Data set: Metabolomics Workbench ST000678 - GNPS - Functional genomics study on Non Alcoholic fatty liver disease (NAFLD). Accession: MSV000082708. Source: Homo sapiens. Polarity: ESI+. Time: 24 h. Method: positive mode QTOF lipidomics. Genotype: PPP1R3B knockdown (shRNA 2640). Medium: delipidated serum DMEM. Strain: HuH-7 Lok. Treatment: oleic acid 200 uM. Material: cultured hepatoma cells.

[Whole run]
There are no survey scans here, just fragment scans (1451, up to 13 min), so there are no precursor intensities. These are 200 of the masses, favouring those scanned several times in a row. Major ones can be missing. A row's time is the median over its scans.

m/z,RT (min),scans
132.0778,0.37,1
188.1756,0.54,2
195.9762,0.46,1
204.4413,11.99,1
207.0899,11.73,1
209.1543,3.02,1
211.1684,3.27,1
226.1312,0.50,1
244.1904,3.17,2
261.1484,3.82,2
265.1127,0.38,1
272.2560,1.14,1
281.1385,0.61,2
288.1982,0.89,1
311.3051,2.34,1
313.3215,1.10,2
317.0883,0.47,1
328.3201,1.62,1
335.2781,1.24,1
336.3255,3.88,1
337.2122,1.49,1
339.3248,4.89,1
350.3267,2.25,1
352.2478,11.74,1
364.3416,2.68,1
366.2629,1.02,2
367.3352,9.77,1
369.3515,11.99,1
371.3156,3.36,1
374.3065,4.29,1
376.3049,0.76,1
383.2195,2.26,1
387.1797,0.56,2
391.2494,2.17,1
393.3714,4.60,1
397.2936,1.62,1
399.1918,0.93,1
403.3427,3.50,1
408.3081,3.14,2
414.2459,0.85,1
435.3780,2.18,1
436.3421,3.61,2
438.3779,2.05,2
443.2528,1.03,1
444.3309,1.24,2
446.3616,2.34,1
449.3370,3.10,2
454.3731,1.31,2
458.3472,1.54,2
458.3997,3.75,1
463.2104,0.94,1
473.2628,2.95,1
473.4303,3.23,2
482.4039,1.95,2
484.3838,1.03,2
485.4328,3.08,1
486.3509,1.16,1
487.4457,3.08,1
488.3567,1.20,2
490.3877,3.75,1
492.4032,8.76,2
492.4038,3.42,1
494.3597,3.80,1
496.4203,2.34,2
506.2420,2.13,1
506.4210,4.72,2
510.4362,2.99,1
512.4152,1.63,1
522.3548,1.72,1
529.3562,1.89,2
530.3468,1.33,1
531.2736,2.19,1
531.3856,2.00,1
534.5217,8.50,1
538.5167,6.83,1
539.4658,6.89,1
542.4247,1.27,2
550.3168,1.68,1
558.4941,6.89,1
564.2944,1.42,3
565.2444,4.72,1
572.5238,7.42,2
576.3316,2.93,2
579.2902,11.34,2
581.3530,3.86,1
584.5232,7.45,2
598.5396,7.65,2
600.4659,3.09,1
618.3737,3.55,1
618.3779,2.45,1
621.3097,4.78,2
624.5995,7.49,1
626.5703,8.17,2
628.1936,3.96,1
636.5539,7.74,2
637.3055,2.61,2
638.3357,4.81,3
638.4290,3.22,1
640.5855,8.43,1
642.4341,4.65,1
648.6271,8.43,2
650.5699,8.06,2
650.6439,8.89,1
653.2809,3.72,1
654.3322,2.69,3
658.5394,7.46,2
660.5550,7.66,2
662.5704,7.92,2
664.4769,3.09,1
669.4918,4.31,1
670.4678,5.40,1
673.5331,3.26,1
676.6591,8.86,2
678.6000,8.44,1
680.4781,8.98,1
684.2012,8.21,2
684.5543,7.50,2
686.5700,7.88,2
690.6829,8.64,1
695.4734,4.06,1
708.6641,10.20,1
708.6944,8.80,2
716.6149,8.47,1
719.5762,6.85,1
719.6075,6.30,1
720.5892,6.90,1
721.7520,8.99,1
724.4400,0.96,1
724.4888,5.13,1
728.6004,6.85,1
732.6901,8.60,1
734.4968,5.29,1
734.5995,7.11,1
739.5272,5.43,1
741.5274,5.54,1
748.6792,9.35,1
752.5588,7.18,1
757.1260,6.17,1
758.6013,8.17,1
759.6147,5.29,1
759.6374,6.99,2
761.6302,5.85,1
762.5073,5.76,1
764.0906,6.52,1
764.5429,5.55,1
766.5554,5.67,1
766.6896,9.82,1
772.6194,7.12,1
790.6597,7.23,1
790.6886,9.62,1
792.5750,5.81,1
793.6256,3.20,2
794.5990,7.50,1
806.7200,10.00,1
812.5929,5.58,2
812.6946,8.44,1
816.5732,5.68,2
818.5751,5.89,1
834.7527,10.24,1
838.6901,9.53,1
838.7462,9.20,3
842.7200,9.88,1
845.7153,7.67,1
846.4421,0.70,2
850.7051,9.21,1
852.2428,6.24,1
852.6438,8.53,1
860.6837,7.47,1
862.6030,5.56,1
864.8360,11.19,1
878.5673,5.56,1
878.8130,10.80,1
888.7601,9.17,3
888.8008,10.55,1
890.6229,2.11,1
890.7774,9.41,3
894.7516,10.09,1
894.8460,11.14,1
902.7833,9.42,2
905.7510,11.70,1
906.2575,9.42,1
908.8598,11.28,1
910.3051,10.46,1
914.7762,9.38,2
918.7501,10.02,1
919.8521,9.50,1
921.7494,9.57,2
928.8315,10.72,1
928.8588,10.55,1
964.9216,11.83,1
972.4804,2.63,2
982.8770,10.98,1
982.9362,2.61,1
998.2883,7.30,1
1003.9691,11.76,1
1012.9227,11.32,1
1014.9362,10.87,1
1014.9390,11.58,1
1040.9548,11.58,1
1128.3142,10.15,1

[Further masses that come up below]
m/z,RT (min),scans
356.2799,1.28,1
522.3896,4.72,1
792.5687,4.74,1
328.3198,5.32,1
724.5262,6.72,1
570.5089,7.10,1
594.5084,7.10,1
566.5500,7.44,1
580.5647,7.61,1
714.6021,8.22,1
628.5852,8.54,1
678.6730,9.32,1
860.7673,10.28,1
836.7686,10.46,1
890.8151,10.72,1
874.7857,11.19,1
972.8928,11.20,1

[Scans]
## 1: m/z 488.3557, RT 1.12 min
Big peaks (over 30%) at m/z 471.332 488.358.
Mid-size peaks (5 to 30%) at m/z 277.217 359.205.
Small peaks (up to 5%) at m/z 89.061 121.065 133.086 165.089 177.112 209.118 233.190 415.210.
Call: [M+NH4]+ of C26H46O7, probably CC(C)(C)CC(C)(C)c1ccc(OCCOCCOCCOCCOCCOCCO)cc1. Estimated probability 0.78. Class: Benzene and substituted derivatives.
Assigned peaks:
  121.065: C8H9O+
  209.118: C12H17O3+
  233.190: C16H25O+ from *CCOc1ccc(C(C)(C)CC(C)(C)C)cc1
  359.205: C18H31O7+ from *c1ccc(OCCOCCOCCOCCOCCOCCO)cc1
  471.332: C26H47O7+ loss of NH3
  488.358: C26H50NO7+ precursor
Chance of each structure for C26H46O7 [M+NH4]+:
  78% CC(C)(C)CC(C)(C)c1ccc(OCCOCCOCCOCCOCCOCCO)cc1
  22% other

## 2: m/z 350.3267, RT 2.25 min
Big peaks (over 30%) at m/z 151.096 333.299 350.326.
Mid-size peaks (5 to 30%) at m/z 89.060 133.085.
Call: Tentatively 2-[2-(2-tridecoxyethoxy)ethoxy]ethanol, CCCCCCCCCCCCCOCCOCCOCCO or a related isomer (C19H40O4, [M+NH4]+). Estimated probability 0.51. Class: Organooxygen compounds.
Assigned peaks:
  151.096: C6H15O4+
  333.299: C19H41O4+ loss of NH3
  350.326: C19H44NO4+ precursor

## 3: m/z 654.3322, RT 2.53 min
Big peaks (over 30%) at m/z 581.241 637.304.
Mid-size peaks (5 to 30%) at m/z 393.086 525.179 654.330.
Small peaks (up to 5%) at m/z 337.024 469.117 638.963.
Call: [M+NH4]+ of C33H50O8P2; best candidate, uncertain: CC(C)(C)c1ccc(OP2(=O)OCC3(CO2)COP(=O)(Oc2ccc(C(C)(C)C)cc2C(C)(C)C)OC3)c(C(C)(C)C)c1. Estimated probability 0.63.
Assigned peaks:
  393.086: C15H23O8P2+
  469.117: C21H27O8P2+
  525.179: C25H35O8P2+
  581.241: C29H43O8P2+ loss of C4H11N
  637.304: C33H51O8P2+ loss of NH3
  654.330: C33H54NO8P2+ precursor
Chance of each structure for C33H50O8P2 [M+NH4]+:
  63% CC(C)(C)c1ccc(OP2(=O)OCC3(CO2)COP(=O)(Oc2ccc(C(C)(C)C)cc2C(C)(C)C)OC3)c(C(C)(C)C)c1
  37% other

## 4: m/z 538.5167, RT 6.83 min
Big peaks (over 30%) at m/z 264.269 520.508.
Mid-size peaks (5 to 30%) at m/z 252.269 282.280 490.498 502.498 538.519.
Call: [M+H]+ of Cer 18:1;O2/16:0, C34H67NO3 (rule-based lipid annotation).
Assigned peaks:
  252.269: C17H34N+
  264.269: C18H34N+
  282.280: C18H36NO+
  490.498: C33H64NO+ loss of CH4O2
  502.498: C34H64NO+ loss of 2 H2O
  520.508: C34H66NO2+ loss of H2O
  538.519: C34H68NO3+ precursor

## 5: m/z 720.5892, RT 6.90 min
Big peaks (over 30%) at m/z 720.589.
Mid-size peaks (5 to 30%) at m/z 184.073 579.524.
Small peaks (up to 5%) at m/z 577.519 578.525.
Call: Lipid: PC O-32:0 (C40H82NO7P, [M+H]+).
Assigned peaks:
  184.073: C5H15NO4P+
  577.519: C37H69O4+
  578.525: C33H73NO4P+
  720.589: C40H83NO7P+ precursor

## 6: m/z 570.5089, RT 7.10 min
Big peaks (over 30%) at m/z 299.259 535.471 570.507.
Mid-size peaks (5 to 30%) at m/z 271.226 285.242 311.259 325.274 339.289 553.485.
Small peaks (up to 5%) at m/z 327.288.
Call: Fragments are those of a diacylglycerol. Mass fits DG 31:1, C34H64O5, as [M+NH4]+.
Assigned peaks:
  271.226: C16H31O3+
  285.242: C17H33O3+
  299.259: C18H35O3+
  311.259: C19H35O3+
  325.274: C20H37O3+
  339.289: C21H39O3+
  535.471: C34H63O4+ loss of H2O + NH3
  553.485: C34H65O5+ loss of NH3
  570.507: C34H68NO5+ precursor

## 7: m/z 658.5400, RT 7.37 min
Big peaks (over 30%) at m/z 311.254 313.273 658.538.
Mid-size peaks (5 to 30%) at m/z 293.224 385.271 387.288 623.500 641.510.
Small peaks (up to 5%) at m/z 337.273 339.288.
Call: diacylglycerol; DG 16:0_22:6; C41H68O5; [M+NH4]+.
Assigned peaks:
  293.224: C22H29+
  313.273: C19H37O3+
  337.273: C21H37O3+
  339.288: C21H39O3+
  385.271: C25H37O3+
  387.288: C25H39O3+
  623.500: C41H67O4+ loss of H2O + NH3
  641.510: C41H69O5+ loss of NH3
  658.538: C41H72NO5+ precursor

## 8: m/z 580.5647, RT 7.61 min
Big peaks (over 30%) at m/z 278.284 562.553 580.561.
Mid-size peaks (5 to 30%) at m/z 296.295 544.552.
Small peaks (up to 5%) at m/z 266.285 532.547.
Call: A weak lead: Cer 37:1;O2, C37H73NO3, [M+H]+. Estimated probability 0.57.
Assigned peaks:
  266.285: C18H36N+
  278.284: C19H36N+
  296.295: C19H38NO+
  562.553: C37H72NO2+ loss of H2O
  580.561: C37H74NO3+ precursor

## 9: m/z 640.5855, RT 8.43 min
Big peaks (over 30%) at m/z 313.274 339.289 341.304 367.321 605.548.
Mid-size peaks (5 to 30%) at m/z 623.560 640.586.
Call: diacylglycerol; DG 36:1; C39H74O5; [M+NH4]+.
Assigned peaks:
  313.274: C19H37O3+
  339.289: C21H39O3+
  341.304: C21H41O3+
  367.321: C23H43O3+
  605.548: C39H73O4+ loss of H2O + NH3
  623.560: C39H75O5+ loss of NH3
  640.586: C39H78NO5+ precursor

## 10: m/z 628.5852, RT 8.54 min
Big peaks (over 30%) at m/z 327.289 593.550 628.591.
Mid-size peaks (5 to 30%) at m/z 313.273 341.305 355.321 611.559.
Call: DG 35:0, C38H74O5, [M+NH4]+; diacylglycerol by its class-specific fragments.
Assigned peaks:
  313.273: C19H37O3+
  327.289: C20H39O3+
  341.305: C21H41O3+
  355.321: C22H43O3+
  593.550: C38H73O4+ loss of H2O + NH3
  611.559: C38H75O5+ loss of NH3
  628.591: C38H78NO5+ precursor

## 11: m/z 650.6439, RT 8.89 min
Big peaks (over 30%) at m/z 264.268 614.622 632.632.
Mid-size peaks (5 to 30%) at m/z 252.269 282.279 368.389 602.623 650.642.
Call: The fragments point to ceramide: Cer 18:1;O2/24:0, C42H83NO3, [M+H]+. Double-bond positions are not determined.
Assigned peaks:
  252.269: C17H34N+
  264.268: C18H34N+
  282.279: C18H36NO+
  368.389: C24H50NO+
  602.623: C41H80NO+ loss of CH4O2
  614.622: C42H80NO+ loss of 2 H2O
  632.632: C42H82NO2+ loss of H2O
  650.642: C42H84NO3+ precursor

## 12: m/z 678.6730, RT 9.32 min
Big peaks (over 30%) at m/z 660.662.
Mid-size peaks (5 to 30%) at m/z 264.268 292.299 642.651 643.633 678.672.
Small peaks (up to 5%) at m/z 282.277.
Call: A weak lead: Cer 44:1;O2, C44H87NO3, [M+H]+. Estimated probability 0.67.
Assigned peaks:
  264.268: C18H34N+
  292.299: C20H38N+
  642.651: C44H84NO+ loss of 2 H2O
  660.662: C44H86NO2+ loss of H2O
  678.672: C44H88NO3+ precursor

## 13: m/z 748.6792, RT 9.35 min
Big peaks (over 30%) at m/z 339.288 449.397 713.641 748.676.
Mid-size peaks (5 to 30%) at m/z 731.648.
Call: diacylglycerol; DG 18:1_26:2; C47H86O5; [M+NH4]+.
Assigned peaks:
  339.288: C21H39O3+
  449.397: C29H53O3+
  713.641: C47H85O4+ loss of H2O + NH3
  748.676: C47H90NO5+ precursor

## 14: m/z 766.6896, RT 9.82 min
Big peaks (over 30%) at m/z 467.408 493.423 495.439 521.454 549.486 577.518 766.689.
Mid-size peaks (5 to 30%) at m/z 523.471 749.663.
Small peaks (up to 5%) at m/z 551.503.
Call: triacylglycerol; TG 44:1; C47H88O6; [M+NH4]+. Only the total of carbons and double bonds is known.
Assigned peaks:
  467.408: C29H55O4+
  493.423: C31H57O4+
  495.439: C31H59O4+
  521.454: C33H61O4+
  523.471: C33H63O4+
  549.486: C35H65O4+
  551.503: C35H67O4+
  577.518: C37H69O4+
  749.663: C47H89O6+ loss of NH3
  766.689: C47H92NO6+ precursor

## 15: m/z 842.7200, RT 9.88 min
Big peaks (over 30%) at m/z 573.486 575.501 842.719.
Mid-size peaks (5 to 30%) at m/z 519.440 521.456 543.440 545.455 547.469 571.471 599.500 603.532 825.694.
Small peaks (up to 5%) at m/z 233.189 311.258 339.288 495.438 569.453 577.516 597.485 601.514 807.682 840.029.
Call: triacylglycerol; TG 50:5; C53H92O6; [M+NH4]+.
Assigned peaks:
  233.189: C16H25O+
  311.258: C19H35O3+
  339.288: C21H39O3+
  495.438: C31H59O4+
  519.440: C33H59O4+
  521.456: C33H61O4+
  543.440: C35H59O4+
  545.455: C35H61O4+
  547.469: C35H63O4+
  569.453: C37H61O4+
  571.471: C37H63O4+
  573.486: C37H65O4+
  575.501: C37H67O4+
  577.516: C37H69O4+
  597.485: C39H65O4+
  599.500: C39H67O4+
  603.532: C39H71O4+
  807.682: C53H91O5+ loss of H2O + NH3
  825.694: C53H93O6+ loss of NH3
  842.719: C53H96NO6+ precursor

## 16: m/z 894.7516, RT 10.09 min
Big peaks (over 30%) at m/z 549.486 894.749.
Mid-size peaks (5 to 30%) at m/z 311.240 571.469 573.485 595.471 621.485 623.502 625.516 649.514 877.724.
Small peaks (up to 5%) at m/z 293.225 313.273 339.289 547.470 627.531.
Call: Level 3: TG 54:7 | C57H96O6 | [M+NH4]+.
Assigned peaks:
  293.225: C22H29+
  313.273: C19H37O3+
  339.289: C21H39O3+
  547.470: C35H63O4+
  549.486: C35H65O4+
  571.469: C37H63O4+
  573.485: C37H65O4+
  595.471: C39H63O4+
  621.485: C41H65O4+
  623.502: C41H67O4+
  625.516: C41H69O4+
  627.531: C41H71O4+
  877.724: C57H97O6+ loss of NH3
  894.749: C57H100NO6+ precursor

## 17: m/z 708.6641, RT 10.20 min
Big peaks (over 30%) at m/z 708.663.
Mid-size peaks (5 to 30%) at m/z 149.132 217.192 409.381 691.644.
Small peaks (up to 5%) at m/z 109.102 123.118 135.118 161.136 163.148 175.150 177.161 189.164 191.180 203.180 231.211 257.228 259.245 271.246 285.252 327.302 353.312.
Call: A weak lead: CE 21:2, C48H82O2, [M+NH4]+. This scan alone may not settle the call. Estimated probability 0.65.
Assigned peaks:
  149.132: C11H17+
  163.148: C12H19+
  189.164: C14H21+
  191.180: C14H23+
  203.180: C15H23+
  231.211: C17H27+
  257.228: C19H29+
  409.381: C30H49+
  708.663: C48H86NO2+ precursor

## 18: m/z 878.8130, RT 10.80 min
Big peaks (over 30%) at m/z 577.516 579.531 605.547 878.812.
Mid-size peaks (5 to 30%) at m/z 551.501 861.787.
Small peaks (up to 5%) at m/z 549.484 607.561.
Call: Lipid: TG 52:1 (C55H104O6, [M+NH4]+).
Assigned peaks:
  551.501: C35H67O4+
  577.516: C37H69O4+
  579.531: C37H71O4+
  605.547: C39H73O4+
  861.787: C55H105O6+ loss of NH3
  878.812: C55H108NO6+ precursor

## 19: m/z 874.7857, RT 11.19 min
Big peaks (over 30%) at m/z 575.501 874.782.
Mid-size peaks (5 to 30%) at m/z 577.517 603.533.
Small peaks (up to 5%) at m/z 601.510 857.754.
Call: Level 3: TG 52:3 | C55H100O6 | [M+NH4]+.
Assigned peaks:
  575.501: C37H67O4+
  577.517: C37H69O4+
  603.533: C39H71O4+
  857.754: C55H101O6+ loss of NH3
  874.782: C55H104NO6+ precursor

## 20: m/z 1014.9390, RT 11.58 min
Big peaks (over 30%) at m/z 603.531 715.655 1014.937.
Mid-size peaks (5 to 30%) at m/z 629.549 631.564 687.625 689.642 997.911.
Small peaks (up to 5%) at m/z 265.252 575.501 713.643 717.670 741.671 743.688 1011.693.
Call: Lipid: TG 62:3 (C65H120O6, [M+NH4]+).
Assigned peaks:
  603.531: C39H71O4+
  629.549: C41H73O4+
  631.564: C41H75O4+
  687.625: C45H83O4+
  689.642: C45H85O4+
  741.671: C49H89O4+
  743.688: C49H91O4+
  997.911: C65H121O6+ loss of NH3
  1014.937: C65H124NO6+ precursor

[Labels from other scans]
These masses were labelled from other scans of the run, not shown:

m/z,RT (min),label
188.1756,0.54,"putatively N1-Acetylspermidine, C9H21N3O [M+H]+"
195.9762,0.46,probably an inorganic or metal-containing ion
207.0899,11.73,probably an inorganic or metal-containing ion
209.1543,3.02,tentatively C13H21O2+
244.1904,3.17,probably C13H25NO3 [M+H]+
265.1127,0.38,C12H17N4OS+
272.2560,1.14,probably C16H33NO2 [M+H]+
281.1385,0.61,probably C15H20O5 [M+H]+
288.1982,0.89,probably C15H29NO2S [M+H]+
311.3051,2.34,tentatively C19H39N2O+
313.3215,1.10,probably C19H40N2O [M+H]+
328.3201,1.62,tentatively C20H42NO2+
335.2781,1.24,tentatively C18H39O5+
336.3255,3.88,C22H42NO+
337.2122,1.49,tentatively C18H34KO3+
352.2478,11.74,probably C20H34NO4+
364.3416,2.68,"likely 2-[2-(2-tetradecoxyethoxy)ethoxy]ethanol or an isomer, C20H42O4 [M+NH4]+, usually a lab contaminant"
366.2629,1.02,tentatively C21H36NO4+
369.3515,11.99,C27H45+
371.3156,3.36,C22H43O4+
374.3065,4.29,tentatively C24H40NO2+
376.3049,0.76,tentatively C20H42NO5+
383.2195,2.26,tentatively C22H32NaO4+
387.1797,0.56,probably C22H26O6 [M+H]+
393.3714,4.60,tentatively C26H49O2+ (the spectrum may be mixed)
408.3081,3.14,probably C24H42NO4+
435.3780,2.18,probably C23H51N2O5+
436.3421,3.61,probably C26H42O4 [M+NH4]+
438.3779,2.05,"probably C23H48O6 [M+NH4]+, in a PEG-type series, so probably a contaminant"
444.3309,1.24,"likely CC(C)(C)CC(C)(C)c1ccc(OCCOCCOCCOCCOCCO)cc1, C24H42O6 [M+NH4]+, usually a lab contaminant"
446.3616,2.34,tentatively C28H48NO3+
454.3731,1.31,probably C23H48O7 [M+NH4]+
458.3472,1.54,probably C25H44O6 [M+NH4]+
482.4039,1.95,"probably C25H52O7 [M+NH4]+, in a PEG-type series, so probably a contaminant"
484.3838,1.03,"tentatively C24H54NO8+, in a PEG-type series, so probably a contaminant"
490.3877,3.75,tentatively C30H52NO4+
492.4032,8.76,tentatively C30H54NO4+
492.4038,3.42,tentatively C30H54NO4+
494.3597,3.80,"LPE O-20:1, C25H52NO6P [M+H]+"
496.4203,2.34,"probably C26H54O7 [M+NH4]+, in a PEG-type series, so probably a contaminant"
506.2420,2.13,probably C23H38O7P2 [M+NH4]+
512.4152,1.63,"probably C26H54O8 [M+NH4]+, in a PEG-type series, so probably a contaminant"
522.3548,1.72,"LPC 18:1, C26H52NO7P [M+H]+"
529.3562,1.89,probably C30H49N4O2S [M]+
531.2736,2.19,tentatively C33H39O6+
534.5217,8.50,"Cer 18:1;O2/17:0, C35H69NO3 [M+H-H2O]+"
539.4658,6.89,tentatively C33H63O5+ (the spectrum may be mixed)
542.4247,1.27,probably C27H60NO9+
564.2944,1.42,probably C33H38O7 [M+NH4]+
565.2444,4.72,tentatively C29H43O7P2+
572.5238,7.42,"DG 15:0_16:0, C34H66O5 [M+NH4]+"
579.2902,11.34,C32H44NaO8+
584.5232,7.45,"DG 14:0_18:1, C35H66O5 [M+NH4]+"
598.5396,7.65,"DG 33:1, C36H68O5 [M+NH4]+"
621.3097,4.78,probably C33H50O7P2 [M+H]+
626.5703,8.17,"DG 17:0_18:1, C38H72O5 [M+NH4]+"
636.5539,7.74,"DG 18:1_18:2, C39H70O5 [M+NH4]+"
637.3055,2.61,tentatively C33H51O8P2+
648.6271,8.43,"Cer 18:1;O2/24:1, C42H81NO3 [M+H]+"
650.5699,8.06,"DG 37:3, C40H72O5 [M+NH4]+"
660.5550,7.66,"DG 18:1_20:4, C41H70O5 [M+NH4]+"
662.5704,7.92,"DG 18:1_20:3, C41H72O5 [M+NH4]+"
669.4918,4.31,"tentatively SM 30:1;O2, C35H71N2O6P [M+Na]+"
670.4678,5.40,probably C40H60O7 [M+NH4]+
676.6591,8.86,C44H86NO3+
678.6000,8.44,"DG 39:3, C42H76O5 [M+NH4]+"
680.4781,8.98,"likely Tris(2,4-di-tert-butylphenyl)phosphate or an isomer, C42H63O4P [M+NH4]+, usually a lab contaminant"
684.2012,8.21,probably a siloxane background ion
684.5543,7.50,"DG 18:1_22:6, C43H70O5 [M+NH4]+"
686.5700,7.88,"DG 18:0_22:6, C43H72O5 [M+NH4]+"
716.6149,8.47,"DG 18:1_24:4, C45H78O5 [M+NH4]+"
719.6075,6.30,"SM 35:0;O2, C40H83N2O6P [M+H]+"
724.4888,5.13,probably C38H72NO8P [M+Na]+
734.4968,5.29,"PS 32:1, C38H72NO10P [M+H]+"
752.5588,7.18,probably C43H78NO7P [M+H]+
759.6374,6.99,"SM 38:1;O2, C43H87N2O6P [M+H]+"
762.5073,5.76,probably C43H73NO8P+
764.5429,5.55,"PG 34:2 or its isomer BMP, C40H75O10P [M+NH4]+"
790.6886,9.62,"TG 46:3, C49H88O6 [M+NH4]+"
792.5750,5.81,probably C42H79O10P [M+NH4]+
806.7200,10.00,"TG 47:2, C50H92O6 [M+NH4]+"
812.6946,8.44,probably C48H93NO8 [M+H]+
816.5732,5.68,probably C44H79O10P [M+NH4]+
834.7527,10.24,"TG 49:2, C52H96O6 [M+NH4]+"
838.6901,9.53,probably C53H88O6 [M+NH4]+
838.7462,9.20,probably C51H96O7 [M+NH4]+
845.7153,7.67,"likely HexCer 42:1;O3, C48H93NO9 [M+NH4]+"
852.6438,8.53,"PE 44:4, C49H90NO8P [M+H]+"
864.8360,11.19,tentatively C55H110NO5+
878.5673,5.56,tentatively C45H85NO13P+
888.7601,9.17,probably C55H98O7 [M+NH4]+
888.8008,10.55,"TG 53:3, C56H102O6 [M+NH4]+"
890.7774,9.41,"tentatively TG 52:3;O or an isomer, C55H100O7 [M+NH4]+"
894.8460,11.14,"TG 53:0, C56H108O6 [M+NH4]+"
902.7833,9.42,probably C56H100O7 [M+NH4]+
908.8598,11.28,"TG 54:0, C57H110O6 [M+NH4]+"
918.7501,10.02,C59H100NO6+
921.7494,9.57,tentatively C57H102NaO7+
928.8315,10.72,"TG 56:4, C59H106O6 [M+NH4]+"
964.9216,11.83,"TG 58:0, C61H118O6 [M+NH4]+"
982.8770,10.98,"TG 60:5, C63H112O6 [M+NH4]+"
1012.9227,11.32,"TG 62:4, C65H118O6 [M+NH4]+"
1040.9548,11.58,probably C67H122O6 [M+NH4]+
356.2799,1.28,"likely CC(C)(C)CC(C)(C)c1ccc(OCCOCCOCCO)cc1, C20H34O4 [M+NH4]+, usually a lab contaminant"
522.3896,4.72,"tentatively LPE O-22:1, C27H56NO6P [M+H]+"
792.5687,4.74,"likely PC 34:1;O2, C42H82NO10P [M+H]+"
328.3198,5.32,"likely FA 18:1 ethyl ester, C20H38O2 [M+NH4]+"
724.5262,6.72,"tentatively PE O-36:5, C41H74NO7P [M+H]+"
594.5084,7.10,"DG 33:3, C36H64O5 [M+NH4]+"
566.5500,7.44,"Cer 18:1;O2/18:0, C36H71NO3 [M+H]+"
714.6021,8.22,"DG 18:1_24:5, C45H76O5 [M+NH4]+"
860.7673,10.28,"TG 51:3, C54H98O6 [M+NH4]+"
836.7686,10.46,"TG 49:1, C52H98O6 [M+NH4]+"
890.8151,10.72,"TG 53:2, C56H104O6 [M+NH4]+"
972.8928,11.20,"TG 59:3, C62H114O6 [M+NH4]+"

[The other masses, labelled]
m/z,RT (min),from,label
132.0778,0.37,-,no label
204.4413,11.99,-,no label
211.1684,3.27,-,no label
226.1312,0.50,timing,probably [M+K]+ of the molecule that gives 188.1756 (putatively N1-Acetylspermidine)
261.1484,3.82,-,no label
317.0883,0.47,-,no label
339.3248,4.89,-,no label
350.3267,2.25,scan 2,"tentatively 2-[2-(2-tridecoxyethoxy)ethoxy]ethanol or an isomer, C19H40O4 [M+NH4]+, usually a lab contaminant"
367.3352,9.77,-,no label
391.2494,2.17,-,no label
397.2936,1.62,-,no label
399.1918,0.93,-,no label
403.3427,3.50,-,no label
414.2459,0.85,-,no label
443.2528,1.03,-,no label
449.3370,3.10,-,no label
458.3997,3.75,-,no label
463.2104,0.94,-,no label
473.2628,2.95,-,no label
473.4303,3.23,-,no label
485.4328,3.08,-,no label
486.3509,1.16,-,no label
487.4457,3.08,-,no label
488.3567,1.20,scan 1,"likely CC(C)(C)CC(C)(C)c1ccc(OCCOCCOCCOCCOCCOCCO)cc1, C26H46O7 [M+NH4]+, usually a lab contaminant"
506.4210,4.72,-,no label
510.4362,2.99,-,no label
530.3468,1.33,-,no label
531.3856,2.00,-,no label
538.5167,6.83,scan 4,"Cer 18:1;O2/16:0, C34H67NO3 [M+H]+"
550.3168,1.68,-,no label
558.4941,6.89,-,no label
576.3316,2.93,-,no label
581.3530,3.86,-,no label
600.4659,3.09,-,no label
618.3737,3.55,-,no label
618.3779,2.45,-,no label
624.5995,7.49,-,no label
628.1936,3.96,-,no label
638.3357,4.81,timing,probably [M+NH4]+ of the molecule that gives 621.3097 (C33H50O7P2)
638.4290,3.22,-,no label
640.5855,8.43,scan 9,"DG 36:1, C39H74O5 [M+NH4]+"
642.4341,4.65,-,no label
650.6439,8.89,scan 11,"Cer 18:1;O2/24:0, C42H83NO3 [M+H]+"
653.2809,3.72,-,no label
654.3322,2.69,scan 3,"tentatively CC(C)(C)c1ccc(OP2(=O)OCC3(CO2)COP(=O)(Oc2ccc(C(C)(C)C)cc2C(C)(C)C)OC3)c(C(C)(C)C)c1, C33H50O8P2 [M+NH4]+, usually a lab contaminant"
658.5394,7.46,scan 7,"DG 16:0_22:6, C41H68O5 [M+NH4]+"
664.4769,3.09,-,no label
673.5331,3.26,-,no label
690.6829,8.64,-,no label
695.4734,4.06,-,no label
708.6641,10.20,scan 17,"tentatively CE 21:2, C48H82O2 [M+NH4]+"
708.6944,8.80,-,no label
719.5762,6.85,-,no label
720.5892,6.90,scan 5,"PC O-32:0, C40H82NO7P [M+H]+"
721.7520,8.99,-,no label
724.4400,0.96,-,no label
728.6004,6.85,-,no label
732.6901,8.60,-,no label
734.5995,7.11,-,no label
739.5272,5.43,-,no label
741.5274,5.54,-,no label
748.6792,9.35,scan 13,"DG 18:1_26:2, C47H86O5 [M+NH4]+"
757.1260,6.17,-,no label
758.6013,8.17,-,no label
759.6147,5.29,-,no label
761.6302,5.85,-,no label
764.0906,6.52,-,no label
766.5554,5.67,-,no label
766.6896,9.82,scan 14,"TG 44:1, C47H88O6 [M+NH4]+"
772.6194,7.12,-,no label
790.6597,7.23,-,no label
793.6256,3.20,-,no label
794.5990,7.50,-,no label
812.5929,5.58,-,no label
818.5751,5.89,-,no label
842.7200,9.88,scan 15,"TG 50:5, C53H92O6 [M+NH4]+"
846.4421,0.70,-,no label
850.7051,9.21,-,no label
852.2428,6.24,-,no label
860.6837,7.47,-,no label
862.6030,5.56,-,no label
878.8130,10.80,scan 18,"TG 52:1, C55H104O6 [M+NH4]+"
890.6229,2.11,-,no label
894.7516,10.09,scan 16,"TG 54:7, C57H96O6 [M+NH4]+"
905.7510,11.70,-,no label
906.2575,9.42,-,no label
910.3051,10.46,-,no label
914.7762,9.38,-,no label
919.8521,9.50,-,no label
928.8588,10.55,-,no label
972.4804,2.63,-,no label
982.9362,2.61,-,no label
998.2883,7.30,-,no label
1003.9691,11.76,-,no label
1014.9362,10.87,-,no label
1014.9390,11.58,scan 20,"TG 62:3, C65H120O6 [M+NH4]+"
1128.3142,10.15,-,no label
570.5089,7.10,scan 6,"DG 31:1, C34H64O5 [M+NH4]+"
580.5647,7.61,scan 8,"tentatively Cer 37:1;O2, C37H73NO3 [M+H]+"
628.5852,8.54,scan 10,"DG 35:0, C38H74O5 [M+NH4]+"
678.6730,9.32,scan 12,"tentatively Cer 44:1;O2, C44H87NO3 [M+H]+"
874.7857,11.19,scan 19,"TG 52:3, C55H100O6 [M+NH4]+"

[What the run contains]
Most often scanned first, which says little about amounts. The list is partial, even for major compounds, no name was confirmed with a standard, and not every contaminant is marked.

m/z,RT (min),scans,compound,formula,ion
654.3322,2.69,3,"tentatively CC(C)(C)c1ccc(OP2(=O)OCC3(CO2)COP(=O)(Oc2ccc(C(C)(C)C)cc2C(C)(C)C)OC3)c(C(C)(C)C)c1, usually a lab contaminant",C33H50O8P2,[M+NH4]+
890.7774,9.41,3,tentatively TG 52:3;O or an isomer,C55H100O7,[M+NH4]+
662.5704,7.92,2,DG 18:1_20:3,C41H72O5,[M+NH4]+
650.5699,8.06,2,DG 37:3,C40H72O5,[M+NH4]+
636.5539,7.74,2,DG 18:1_18:2,C39H70O5,[M+NH4]+
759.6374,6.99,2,SM 38:1;O2,C43H87N2O6P,[M+H]+
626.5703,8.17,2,DG 17:0_18:1,C38H72O5,[M+NH4]+
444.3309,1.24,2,"likely CC(C)(C)CC(C)(C)c1ccc(OCCOCCOCCOCCOCCO)cc1, usually a lab contaminant",C24H42O6,[M+NH4]+
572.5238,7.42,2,DG 15:0_16:0,C34H66O5,[M+NH4]+
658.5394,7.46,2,DG 16:0_22:6,C41H68O5,[M+NH4]+
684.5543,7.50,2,DG 18:1_22:6,C43H70O5,[M+NH4]+
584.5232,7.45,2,DG 14:0_18:1,C35H66O5,[M+NH4]+
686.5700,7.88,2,DG 18:0_22:6,C43H72O5,[M+NH4]+
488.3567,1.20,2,"likely CC(C)(C)CC(C)(C)c1ccc(OCCOCCOCCOCCOCCOCCO)cc1, usually a lab contaminant",C26H46O7,[M+NH4]+
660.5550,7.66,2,DG 18:1_20:4,C41H70O5,[M+NH4]+
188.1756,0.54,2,putatively N1-Acetylspermidine,C9H21N3O,[M+H]+
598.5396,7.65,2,DG 33:1,C36H68O5,[M+NH4]+
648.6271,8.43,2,Cer 18:1;O2/24:1,C42H81NO3,[M+H]+
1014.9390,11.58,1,TG 62:3,C65H120O6,[M+NH4]+
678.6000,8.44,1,DG 39:3,C42H76O5,[M+NH4]+
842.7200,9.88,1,TG 50:5,C53H92O6,[M+NH4]+
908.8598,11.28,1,TG 54:0,C57H110O6,[M+NH4]+
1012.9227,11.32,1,TG 62:4,C65H118O6,[M+NH4]+
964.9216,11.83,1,TG 58:0,C61H118O6,[M+NH4]+
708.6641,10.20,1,tentatively CE 21:2,C48H82O2,[M+NH4]+
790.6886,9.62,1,TG 46:3,C49H88O6,[M+NH4]+
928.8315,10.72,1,TG 56:4,C59H106O6,[M+NH4]+
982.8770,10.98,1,TG 60:5,C63H112O6,[M+NH4]+
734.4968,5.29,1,PS 32:1,C38H72NO10P,[M+H]+
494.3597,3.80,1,LPE O-20:1,C25H52NO6P,[M+H]+
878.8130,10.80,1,TG 52:1,C55H104O6,[M+NH4]+
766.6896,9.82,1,TG 44:1,C47H88O6,[M+NH4]+
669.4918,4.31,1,tentatively SM 30:1;O2,C35H71N2O6P,[M+Na]+
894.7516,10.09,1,TG 54:7,C57H96O6,[M+NH4]+
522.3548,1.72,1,LPC 18:1,C26H52NO7P,[M+H]+
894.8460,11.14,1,TG 53:0,C56H108O6,[M+NH4]+
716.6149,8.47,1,DG 18:1_24:4,C45H78O5,[M+NH4]+
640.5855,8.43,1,DG 36:1,C39H74O5,[M+NH4]+
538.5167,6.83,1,Cer 18:1;O2/16:0,C34H67NO3,[M+H]+
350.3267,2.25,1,"tentatively 2-[2-(2-tridecoxyethoxy)ethoxy]ethanol or an isomer, usually a lab contaminant",C19H40O4,[M+NH4]+
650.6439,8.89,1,Cer 18:1;O2/24:0,C42H83NO3,[M+H]+
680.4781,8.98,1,"likely Tris(2,4-di-tert-butylphenyl)phosphate or an isomer, usually a lab contaminant",C42H63O4P,[M+NH4]+
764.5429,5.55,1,PG 34:2 or its isomer BMP,C40H75O10P,[M+NH4]+
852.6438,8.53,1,PE 44:4,C49H90NO8P,[M+H]+
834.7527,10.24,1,TG 49:2,C52H96O6,[M+NH4]+
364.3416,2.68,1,"likely 2-[2-(2-tetradecoxyethoxy)ethoxy]ethanol or an isomer, usually a lab contaminant",C20H42O4,[M+NH4]+
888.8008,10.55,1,TG 53:3,C56H102O6,[M+NH4]+
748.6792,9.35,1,DG 18:1_26:2,C47H86O5,[M+NH4]+
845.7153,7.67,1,likely HexCer 42:1;O3,C48H93NO9,[M+NH4]+
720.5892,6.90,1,PC O-32:0,C40H82NO7P,[M+H]+
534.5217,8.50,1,Cer 18:1;O2/17:0,C35H69NO3,[M+H-H2O]+
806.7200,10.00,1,TG 47:2,C50H92O6,[M+NH4]+
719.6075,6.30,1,SM 35:0;O2,C40H83N2O6P,[M+H]+
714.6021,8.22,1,DG 18:1_24:5,C45H76O5,[M+NH4]+
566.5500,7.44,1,Cer 18:1;O2/18:0,C36H71NO3,[M+H]+
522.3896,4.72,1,tentatively LPE O-22:1,C27H56NO6P,[M+H]+
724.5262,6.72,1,tentatively PE O-36:5,C41H74NO7P,[M+H]+
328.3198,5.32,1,likely FA 18:1 ethyl ester,C20H38O2,[M+NH4]+
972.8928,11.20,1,TG 59:3,C62H114O6,[M+NH4]+
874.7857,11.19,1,TG 52:3,C55H100O6,[M+NH4]+
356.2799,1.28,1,"likely CC(C)(C)CC(C)(C)c1ccc(OCCOCCOCCO)cc1, usually a lab contaminant",C20H34O4,[M+NH4]+
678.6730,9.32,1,tentatively Cer 44:1;O2,C44H87NO3,[M+H]+
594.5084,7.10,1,DG 33:3,C36H64O5,[M+NH4]+
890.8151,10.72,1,TG 53:2,C56H104O6,[M+NH4]+
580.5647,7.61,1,tentatively Cer 37:1;O2,C37H73NO3,[M+H]+
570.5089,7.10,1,DG 31:1,C34H64O5,[M+NH4]+
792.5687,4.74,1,likely PC 34:1;O2,C42H82NO10P,[M+H]+
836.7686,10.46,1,TG 49:1,C52H98O6,[M+NH4]+
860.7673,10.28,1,TG 51:3,C54H98O6,[M+NH4]+
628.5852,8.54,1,DG 35:0,C38H74O5,[M+NH4]+